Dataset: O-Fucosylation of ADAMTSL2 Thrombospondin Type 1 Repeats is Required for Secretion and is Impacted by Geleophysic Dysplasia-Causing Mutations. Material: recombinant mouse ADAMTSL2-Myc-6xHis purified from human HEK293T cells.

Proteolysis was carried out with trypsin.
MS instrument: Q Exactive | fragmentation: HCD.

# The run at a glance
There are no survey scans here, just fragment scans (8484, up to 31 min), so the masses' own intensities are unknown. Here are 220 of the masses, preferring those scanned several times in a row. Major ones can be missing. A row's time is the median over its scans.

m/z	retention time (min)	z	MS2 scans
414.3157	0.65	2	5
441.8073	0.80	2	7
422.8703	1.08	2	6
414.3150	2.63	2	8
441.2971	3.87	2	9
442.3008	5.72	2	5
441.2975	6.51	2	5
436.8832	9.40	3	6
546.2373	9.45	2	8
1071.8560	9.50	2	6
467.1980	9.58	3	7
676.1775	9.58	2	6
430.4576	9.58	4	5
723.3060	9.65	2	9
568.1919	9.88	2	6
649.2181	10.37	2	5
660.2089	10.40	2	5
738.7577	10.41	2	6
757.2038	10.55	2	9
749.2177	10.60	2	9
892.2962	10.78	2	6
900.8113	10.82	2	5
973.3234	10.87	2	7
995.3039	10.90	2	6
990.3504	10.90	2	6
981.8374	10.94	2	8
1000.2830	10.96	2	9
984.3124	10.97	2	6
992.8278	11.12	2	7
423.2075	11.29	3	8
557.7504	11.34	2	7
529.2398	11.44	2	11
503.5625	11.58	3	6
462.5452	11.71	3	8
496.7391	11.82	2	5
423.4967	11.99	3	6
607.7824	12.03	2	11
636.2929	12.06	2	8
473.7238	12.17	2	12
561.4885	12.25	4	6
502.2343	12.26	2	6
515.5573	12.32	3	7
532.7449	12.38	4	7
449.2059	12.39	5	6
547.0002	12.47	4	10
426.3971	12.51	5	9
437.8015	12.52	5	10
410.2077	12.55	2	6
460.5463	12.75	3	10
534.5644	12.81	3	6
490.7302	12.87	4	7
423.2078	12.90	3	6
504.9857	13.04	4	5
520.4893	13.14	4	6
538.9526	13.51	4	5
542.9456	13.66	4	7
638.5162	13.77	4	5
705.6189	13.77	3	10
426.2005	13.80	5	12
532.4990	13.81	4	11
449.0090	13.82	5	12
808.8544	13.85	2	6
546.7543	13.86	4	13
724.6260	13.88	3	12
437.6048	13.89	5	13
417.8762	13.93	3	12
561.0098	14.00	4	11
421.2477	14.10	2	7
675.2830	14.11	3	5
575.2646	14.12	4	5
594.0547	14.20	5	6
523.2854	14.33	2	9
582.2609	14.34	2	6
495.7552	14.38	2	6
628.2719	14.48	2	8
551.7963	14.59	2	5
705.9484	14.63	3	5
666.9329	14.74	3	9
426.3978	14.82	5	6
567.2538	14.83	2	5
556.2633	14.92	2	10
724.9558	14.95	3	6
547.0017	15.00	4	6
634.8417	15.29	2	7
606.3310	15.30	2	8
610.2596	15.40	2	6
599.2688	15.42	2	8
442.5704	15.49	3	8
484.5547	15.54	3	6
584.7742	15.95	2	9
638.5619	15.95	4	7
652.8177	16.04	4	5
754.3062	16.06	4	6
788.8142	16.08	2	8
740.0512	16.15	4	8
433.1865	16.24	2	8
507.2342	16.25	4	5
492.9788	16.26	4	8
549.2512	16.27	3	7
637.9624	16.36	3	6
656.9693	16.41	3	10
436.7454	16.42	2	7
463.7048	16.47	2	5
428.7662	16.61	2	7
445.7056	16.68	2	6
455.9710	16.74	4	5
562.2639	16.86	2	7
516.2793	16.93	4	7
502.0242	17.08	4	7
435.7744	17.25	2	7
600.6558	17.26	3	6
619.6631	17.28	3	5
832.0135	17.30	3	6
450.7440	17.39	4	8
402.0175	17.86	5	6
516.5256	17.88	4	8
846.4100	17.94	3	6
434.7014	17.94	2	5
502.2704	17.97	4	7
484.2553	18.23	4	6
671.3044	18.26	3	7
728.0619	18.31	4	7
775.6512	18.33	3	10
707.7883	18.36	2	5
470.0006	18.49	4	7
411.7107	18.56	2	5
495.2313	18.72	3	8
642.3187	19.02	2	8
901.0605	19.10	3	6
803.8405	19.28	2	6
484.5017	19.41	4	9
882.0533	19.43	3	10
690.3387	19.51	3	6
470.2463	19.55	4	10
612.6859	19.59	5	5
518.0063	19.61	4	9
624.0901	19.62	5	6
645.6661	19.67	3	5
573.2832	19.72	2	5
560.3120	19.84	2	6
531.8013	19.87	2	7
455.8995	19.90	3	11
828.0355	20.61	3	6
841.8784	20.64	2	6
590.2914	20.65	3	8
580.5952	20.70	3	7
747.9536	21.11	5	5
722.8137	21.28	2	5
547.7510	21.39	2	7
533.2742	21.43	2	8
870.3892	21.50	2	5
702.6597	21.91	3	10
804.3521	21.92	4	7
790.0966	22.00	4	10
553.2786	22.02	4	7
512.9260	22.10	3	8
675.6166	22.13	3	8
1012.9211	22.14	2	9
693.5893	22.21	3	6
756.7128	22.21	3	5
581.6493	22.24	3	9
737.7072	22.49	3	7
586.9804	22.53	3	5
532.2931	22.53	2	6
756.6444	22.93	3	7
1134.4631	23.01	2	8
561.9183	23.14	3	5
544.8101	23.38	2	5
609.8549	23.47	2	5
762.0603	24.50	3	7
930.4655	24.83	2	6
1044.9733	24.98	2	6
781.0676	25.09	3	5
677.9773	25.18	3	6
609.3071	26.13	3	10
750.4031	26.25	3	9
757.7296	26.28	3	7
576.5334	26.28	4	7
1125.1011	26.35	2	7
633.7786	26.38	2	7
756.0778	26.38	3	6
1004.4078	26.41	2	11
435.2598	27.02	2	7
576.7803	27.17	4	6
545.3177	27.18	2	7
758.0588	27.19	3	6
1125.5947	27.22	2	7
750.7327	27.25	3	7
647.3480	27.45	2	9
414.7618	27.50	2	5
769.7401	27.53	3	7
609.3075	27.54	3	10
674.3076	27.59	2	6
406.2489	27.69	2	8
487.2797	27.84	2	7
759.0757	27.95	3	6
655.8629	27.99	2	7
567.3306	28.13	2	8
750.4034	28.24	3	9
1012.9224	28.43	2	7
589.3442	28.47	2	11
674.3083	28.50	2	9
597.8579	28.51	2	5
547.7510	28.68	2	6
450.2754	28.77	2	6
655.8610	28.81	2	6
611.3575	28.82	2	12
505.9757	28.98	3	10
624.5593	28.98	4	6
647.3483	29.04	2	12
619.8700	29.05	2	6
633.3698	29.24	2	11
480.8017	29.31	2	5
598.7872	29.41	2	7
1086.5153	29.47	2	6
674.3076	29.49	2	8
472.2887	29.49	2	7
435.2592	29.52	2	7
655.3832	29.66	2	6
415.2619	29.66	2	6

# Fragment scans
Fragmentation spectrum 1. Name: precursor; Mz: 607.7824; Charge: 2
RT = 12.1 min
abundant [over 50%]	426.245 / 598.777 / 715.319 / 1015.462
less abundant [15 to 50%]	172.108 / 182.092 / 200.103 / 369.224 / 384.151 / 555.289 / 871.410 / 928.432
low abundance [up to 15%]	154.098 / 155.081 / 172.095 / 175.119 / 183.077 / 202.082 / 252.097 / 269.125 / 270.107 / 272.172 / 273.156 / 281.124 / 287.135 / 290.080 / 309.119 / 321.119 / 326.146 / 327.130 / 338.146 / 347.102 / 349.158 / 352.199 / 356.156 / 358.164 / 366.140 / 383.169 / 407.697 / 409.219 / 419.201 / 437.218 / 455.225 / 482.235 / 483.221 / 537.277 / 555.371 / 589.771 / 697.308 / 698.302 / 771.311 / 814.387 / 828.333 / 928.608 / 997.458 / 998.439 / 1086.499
Ranked matches: {"QASGGVC[Carbamidomethyl]EGPPR": "99%"}
Explained peaks: {"internal-GP": 155.081, "a2": 172.108, "y1": 175.119, "b2-H2O": 182.092, "b2-NH3": 183.077, "b2": 200.103, "internal-SGG": 202.082, "b3-H2O": 269.125, "b3-NH3": 270.107, "y2": 272.172, "b3": 287.135, "internal-C[Carbamidomethyl]E": 290.080, "b4-H2O": 326.146, "b4-NH3": 327.130, "internal-C[Carbamidomethyl]EG": 347.102, "y6-H2O++": 349.158, "y3-NH3": 352.199, "y6++": 358.164, "y3": 369.224, "b5-H2O": 383.169, "b5-NH3": 384.151, "y7++": 407.697, "y4-NH3": 409.219, "y4": 426.245, "b6-H2O": 482.235, "b6-NH3": 483.221, "y5-H2O": 537.277, "y5": 555.289, "prec-H2O++": 598.777, "y6-H2O": 697.308, "y6": 715.319, "b8-H2O": 771.311, "y7": 814.387, "b9-H2O": 828.333, "y8": 871.410, "y9": 928.432, "y10-H2O": 997.458, "y10-NH3": 998.439, "y10": 1015.462, "y11": 1086.499}

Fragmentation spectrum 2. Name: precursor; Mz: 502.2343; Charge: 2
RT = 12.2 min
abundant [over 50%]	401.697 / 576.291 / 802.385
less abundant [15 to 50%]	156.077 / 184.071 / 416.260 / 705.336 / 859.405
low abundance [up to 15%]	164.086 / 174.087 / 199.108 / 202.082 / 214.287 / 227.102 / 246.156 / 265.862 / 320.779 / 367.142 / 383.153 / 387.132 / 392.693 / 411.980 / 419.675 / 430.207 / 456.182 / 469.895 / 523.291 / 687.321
Ranked matches: {"GSGPTIEEVD": "70%", "something unlisted": "30%"}
Explained peaks: {"a3": 174.087, "b3-H2O": 184.071, "internal-PT": 199.108, "b3": 202.082, "y6-H2O": 687.321, "y6": 705.336, "y7": 802.385, "y8": 859.405}

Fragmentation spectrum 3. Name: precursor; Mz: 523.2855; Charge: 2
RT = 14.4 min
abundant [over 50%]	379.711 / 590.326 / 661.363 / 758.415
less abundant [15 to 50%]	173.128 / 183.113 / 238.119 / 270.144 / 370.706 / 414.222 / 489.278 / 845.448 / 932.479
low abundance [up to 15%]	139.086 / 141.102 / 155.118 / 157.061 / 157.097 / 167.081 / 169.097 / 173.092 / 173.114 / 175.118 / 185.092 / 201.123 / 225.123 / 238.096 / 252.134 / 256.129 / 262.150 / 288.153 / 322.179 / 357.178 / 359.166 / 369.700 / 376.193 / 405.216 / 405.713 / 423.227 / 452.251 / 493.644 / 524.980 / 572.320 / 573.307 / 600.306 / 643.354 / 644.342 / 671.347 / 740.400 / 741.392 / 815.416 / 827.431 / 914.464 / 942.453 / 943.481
Ranked matches: {"LSSPATLNSR": "99%"}
Explained peaks: {"internal-PA-CO": 141.102, "internal-SP-CO": 157.097, "internal-SP-H2O": 167.081, "internal-PA": 169.097, "internal-AT": 173.092, "a2": 173.128, "y1": 175.118, "b2-H2O": 183.113, "internal-SP": 185.092, "b2": 201.123, "internal-SPA-H2O": 238.119, "internal-SPA": 256.129, "y2": 262.150, "b3-H2O": 270.144, "b3": 288.153, "y6-H2O++": 322.179, "internal-SPAT": 357.178, "y3-NH3": 359.166, "y7-H2O++": 370.706, "y3": 376.193, "y7++": 379.711, "y8-H2O++": 414.222, "y8++": 423.227, "y4": 489.278, "y5-H2O": 572.320, "y5": 590.326, "y6-H2O": 643.354, "y6-NH3": 644.342, "y6": 661.363, "y7-H2O": 740.400, "y7-NH3": 741.392, "y7": 758.415, "y8-H2O": 827.431, "y8": 845.448, "y9-H2O": 914.464, "y9": 932.479}

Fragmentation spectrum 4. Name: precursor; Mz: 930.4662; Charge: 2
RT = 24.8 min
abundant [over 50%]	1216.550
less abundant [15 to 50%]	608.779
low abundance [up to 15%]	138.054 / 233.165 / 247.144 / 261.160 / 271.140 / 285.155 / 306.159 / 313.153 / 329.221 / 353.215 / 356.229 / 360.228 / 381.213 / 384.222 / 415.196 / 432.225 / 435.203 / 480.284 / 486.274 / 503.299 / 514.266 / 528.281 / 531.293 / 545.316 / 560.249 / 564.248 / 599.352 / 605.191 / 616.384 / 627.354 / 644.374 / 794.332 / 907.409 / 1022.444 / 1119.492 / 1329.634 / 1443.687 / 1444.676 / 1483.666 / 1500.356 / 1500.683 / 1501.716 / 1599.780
Ranked matches: {"LFVGNLPPDITEEEMR": "99%"}
Explained peaks: {"a2": 233.165, "internal-FV": 247.144, "b2": 261.160, "internal-VGN": 271.140, "internal-GNL": 285.155, "y2": 306.159, "b3": 360.228, "internal-VGNL": 384.222, "y3": 435.203, "a5": 503.299, "b5-NH3": 514.266, "b5": 531.293, "y9++": 560.249, "y4": 564.248, "y10++": 608.779, "a6": 616.384, "b6-NH3": 627.354, "b6": 644.374, "y6": 794.332, "y7": 907.409, "y8": 1022.444, "y9": 1119.492, "y10": 1216.550, "y11": 1329.634, "y12": 1443.687, "y13-NH3": 1483.666, "y13": 1500.683, "y14": 1599.780}

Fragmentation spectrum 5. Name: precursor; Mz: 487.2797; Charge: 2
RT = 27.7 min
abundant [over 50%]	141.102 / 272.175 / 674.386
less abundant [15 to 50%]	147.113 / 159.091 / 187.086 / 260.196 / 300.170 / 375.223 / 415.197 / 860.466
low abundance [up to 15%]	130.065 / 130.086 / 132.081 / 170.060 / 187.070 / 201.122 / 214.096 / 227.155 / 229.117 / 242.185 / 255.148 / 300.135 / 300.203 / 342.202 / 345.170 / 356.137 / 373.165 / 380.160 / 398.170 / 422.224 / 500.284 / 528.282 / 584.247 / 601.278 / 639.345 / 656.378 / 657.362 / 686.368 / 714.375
Ranked matches: {"LWWLDLK": "95%"}
Explained peaks: {"y1-NH3": 130.086, "y1": 147.113, "imm W": 159.091, "internal-LD-CO": 201.122, "internal-LD": 229.117, "y2-H2O": 242.185, "y2": 260.196, "a2": 272.175, "b2": 300.170, "internal-LDL": 342.202, "internal-WW-CO": 345.170, "internal-WW": 373.165, "y3": 375.223, "internal-WLD": 415.197, "y6-NH3++": 422.224, "internal-WLDL": 528.282, "internal-WWLD": 601.278, "y5-H2O": 656.378, "y5-NH3": 657.362, "y5": 674.386, "y6": 860.466}

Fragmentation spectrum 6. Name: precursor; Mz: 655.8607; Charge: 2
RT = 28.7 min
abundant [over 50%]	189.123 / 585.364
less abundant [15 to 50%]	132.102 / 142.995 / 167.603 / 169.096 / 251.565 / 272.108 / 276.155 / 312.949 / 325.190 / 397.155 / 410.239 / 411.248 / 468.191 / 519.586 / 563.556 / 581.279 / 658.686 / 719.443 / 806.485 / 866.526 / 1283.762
Ranked matches: {"C[Carbamidomethyl]GVPAIQPVLSGL": "90%"}
Explained peaks: {"y1": 132.102, "y2": 189.123, "y3": 276.155, "internal-PAIQ": 410.239, "y6": 585.364}

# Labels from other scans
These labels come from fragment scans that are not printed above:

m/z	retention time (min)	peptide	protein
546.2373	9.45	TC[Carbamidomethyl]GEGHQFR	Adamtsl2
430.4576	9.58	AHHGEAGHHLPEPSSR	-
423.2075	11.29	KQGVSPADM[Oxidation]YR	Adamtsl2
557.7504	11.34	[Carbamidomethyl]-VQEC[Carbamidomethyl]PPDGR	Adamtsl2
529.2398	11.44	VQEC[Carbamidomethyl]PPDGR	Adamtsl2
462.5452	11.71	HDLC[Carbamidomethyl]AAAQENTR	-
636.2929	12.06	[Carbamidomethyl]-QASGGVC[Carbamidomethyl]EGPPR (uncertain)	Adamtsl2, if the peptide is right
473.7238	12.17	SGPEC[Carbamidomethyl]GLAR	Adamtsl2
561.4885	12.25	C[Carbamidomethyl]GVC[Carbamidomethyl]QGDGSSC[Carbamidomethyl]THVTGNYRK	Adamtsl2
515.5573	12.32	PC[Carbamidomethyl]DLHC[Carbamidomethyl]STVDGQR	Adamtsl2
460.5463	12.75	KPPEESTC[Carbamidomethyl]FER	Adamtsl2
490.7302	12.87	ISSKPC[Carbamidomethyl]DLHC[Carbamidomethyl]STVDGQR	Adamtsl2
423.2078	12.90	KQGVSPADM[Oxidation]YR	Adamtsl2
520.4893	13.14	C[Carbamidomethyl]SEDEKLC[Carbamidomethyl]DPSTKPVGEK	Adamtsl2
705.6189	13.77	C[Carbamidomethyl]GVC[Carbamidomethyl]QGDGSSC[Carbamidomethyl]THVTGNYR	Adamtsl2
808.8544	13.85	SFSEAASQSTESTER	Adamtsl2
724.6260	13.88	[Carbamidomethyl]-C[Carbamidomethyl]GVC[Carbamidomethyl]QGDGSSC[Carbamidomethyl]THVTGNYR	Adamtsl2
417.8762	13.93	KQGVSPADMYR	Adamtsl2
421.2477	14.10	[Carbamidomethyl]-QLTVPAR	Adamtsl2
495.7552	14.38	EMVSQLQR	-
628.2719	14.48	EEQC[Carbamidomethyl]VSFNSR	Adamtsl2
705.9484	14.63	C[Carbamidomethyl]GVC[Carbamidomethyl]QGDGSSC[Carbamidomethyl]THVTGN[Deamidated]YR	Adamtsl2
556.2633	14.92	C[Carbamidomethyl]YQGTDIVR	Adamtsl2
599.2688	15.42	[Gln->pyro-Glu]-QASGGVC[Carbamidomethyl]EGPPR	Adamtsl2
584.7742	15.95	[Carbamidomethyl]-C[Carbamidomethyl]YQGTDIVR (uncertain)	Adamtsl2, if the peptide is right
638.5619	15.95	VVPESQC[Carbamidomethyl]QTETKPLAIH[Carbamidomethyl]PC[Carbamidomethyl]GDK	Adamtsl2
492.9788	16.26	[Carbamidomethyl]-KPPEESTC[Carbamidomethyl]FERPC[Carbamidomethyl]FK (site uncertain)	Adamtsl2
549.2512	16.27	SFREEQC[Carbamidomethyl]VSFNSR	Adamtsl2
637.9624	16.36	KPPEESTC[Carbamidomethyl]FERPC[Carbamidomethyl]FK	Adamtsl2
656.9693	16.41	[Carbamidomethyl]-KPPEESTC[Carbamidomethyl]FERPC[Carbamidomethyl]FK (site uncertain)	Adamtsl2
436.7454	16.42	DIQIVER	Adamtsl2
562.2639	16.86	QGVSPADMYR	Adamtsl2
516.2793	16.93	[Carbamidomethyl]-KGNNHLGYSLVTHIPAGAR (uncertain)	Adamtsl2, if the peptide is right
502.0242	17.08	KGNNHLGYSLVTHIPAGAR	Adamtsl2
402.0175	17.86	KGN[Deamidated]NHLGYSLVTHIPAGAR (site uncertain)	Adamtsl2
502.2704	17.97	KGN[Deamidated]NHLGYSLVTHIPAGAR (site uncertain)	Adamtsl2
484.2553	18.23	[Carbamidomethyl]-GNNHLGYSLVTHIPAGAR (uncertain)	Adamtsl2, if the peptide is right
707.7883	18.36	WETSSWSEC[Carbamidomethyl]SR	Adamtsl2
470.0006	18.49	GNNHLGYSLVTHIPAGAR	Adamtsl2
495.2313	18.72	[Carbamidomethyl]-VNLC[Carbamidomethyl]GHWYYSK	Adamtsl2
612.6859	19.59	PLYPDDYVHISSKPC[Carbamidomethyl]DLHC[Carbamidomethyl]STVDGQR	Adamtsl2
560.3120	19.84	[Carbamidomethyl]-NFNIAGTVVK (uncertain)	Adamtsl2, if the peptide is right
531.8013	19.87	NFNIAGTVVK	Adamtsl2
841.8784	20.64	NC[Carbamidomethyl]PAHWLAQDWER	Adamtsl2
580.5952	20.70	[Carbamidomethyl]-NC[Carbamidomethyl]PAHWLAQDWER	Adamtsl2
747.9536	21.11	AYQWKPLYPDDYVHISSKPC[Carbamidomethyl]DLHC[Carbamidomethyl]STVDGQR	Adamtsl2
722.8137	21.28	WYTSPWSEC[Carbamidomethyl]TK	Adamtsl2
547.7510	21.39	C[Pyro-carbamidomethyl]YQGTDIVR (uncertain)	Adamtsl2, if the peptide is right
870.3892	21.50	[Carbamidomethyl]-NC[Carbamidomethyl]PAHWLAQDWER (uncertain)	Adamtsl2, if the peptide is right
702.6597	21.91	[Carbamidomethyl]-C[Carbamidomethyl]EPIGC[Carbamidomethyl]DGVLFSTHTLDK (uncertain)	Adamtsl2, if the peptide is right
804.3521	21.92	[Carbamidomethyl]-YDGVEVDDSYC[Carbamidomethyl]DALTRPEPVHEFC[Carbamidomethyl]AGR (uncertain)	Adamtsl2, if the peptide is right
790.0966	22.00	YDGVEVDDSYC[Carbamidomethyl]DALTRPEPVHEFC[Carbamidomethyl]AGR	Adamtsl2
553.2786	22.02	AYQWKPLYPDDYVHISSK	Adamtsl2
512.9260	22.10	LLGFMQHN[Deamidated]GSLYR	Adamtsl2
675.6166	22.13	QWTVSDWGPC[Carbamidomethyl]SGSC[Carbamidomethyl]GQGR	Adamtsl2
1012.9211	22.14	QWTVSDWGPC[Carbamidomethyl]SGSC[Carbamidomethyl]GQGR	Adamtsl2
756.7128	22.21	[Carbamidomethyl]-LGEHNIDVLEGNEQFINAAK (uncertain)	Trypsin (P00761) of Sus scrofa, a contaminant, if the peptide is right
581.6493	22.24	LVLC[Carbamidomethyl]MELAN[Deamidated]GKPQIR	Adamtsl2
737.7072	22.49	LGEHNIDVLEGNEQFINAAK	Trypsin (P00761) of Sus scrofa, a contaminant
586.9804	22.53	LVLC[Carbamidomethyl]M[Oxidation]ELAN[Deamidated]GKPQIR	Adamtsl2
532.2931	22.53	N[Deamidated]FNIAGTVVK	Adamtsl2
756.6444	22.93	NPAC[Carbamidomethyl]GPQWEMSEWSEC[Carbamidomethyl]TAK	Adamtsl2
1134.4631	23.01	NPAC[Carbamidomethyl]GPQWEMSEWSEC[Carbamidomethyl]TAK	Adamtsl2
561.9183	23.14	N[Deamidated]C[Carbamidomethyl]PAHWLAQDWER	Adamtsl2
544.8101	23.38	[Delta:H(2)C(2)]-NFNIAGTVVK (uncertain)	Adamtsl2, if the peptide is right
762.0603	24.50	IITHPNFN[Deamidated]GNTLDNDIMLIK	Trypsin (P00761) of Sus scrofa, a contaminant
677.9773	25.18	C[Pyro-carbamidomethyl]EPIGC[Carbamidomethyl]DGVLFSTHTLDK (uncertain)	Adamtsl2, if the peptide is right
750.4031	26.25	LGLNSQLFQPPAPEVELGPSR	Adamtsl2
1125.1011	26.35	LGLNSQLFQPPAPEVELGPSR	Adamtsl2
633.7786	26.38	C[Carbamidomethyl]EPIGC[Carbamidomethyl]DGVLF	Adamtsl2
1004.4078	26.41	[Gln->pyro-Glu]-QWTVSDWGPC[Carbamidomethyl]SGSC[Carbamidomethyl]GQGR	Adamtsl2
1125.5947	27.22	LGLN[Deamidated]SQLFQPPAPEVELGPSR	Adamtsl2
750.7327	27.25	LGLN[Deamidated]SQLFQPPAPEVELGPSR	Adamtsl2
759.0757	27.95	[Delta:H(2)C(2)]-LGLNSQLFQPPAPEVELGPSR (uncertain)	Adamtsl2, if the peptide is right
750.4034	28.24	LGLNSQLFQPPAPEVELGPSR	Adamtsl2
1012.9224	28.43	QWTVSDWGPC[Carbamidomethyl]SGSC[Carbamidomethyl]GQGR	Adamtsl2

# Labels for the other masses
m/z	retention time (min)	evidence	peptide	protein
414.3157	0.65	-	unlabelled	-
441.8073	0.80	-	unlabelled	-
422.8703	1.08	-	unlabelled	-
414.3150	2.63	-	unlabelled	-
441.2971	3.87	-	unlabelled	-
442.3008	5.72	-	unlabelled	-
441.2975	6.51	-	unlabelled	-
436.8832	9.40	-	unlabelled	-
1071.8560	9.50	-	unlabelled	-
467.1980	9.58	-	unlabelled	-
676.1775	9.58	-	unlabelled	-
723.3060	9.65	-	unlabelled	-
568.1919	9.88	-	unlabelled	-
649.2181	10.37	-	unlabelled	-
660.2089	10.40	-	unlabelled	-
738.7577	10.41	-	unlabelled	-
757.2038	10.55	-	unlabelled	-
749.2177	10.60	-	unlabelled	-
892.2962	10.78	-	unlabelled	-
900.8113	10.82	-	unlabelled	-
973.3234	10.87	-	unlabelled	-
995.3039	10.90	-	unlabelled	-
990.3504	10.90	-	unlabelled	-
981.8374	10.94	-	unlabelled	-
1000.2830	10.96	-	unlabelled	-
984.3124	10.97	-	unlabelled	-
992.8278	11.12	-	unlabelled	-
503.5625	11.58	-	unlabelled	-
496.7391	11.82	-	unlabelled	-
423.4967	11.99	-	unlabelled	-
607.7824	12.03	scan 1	QASGGVC[Carbamidomethyl]EGPPR	Adamtsl2
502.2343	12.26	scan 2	GSGPTIEEVD (uncertain)	Hspa1a (or a close relative), if the peptide is right
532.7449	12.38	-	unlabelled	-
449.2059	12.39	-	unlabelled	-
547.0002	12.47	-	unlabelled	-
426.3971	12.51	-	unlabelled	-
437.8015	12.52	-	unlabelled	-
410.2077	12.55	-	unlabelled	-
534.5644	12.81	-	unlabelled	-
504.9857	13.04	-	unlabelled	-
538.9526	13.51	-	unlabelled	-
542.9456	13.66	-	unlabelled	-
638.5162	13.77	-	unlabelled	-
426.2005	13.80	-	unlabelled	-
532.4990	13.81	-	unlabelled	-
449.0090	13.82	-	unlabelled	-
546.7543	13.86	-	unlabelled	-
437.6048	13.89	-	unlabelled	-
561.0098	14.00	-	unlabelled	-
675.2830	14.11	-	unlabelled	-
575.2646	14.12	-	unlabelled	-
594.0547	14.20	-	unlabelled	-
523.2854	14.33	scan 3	LSSPATLNSR	Trypsin (P00761) of Sus scrofa, a contaminant
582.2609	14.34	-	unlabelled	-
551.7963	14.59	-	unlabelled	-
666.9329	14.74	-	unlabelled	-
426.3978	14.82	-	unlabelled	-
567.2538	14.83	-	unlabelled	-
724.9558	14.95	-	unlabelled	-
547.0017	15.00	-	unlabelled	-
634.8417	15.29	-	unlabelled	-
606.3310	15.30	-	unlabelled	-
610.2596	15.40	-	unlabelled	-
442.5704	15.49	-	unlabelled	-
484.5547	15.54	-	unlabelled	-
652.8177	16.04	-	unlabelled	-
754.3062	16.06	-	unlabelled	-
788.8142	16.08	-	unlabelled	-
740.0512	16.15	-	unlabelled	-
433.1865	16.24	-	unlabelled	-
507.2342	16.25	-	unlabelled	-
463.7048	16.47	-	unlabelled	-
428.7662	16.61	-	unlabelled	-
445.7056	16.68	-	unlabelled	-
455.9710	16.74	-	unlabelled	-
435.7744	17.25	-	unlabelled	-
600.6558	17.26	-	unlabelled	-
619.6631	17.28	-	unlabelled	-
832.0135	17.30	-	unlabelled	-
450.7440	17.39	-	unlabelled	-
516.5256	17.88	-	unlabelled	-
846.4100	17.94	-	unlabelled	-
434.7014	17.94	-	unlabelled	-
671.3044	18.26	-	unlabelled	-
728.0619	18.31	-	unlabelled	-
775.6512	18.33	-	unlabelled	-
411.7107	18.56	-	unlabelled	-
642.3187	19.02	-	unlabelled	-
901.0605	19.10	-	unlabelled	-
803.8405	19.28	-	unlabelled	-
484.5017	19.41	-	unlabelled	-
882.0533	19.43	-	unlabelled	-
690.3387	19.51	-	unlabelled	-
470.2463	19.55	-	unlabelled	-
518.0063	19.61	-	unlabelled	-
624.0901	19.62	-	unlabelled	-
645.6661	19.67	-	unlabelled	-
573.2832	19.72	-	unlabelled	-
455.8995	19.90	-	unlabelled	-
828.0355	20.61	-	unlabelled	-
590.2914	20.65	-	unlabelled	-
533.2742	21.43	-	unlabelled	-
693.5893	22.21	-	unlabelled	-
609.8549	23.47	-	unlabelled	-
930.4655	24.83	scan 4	LFVGNLPPDITEEEMR	Nono
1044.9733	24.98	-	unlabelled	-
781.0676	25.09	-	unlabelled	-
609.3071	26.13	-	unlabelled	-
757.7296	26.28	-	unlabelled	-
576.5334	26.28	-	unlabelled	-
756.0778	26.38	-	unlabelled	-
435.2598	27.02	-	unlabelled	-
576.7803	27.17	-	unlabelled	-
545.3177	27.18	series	probably an ethoxylated polymer, one of a series with steps of C2H4O	-
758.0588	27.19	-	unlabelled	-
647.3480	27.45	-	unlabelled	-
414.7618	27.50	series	probably an ethoxylated polymer, one of a series with steps of C2H4O	-
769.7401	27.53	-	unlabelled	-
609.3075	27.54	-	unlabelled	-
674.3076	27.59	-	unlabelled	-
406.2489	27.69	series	probably an ethoxylated polymer, one of a series with steps of C2H4O	-
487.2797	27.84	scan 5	LWWLDLK	-
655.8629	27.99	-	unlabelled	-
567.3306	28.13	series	probably an ethoxylated polymer, one of a series with steps of C2H4O	-
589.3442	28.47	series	probably an ethoxylated polymer, one of a series with steps of C2H4O	-
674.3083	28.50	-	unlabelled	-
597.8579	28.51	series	probably an ethoxylated polymer, one of a series with steps of C2H4O	-
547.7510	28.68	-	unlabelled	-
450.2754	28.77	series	probably an ethoxylated polymer, one of a series with steps of C2H4O	-
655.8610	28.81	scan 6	C[Carbamidomethyl]GVPAIQPVLSGL	Chymotrypsinogen A (P00766) of Bos taurus, a contaminant
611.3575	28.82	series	probably an ethoxylated polymer, one of a series with steps of C2H4O	-
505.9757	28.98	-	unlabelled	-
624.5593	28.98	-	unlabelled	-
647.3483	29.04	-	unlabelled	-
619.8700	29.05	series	probably an ethoxylated polymer, one of a series with steps of C2H4O	-
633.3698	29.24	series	probably an ethoxylated polymer, one of a series with steps of C2H4O	-
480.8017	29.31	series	probably an ethoxylated polymer, one of a series with steps of C2H4O	-
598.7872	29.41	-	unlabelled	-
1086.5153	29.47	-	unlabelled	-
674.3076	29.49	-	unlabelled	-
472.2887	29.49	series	probably an ethoxylated polymer, one of a series with steps of C2H4O	-
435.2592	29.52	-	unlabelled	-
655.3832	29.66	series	probably an ethoxylated polymer, one of a series with steps of C2H4O	-
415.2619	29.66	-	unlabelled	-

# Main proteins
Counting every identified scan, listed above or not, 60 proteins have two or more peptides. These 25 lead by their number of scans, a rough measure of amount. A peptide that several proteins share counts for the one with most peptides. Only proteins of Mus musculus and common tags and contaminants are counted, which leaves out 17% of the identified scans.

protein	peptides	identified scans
ADAMTS-like protein 2 (Adamtsl2, Q7TSK7)	112	1123
Trypsin (P00761, Sus scrofa), a common contaminant	11	76
Alpha-2-macroglobulin (A2M, Q7SIH1, Bos taurus), a common contaminant	32	58
Albumin (ALB, P02769, Bos taurus), a common contaminant	22	36
Heterogeneous nuclear ribonucleoprotein L (Hnrnpl, Q8R081)	9	28
Splicing factor, proline- and glutamine-rich (Sfpq, Q8VIJ6)	11	27
Tubulin alpha-1B chain (Tuba1b, P05213) (or a close relative)	10	26
Actin, cytoplasmic 1 (Actb, P60710)	9	22
Tubulin beta-5 chain (Tubb5, P99024)	10	21
Non-POU domain-containing octamer-binding protein (Nono, Q99K48)	7	16
ATP-dependent RNA helicase DHX15 (Dhx15, O35286)	11	15
Splicing factor 3B subunit 3 (Sf3b3, Q921M3)	11	14
Splicing factor 3A subunit 1 (Sf3a1, Q8K4Z5)	10	14
Splicing factor 3A subunit 3 (Sf3a3, Q9D554)	9	14
Elongation factor 2 (Eef2, P58252)	10	12
Heat shock 70 kDa protein 1A (Hspa1a, Q61696) (or a close relative)	8	11
Splicing factor 3B subunit 2 (Sf3b2, Q3UJB0)	7	11
Calsyntenin-3 (Clstn3, Q99JH7)	7	10
Complement C3 (C3, Q2UVX4, Bos taurus), a common contaminant	9	9
ATP-dependent RNA helicase DDX42 (Ddx42, Q810A7)	7	8
Dipeptidyl peptidase 9 (Dpp9, Q8BVG4)	6	8
Insulin-1 (Ins1, P01325)	4	8
Apolipoprotein A-I (APOA1, P15497, Bos taurus), a common contaminant	7	7
Splicing factor 3B subunit 1 (Sf3b1, Q99NB9)	6	7
Pyruvate kinase PKM (Pkm, P52480)	5	6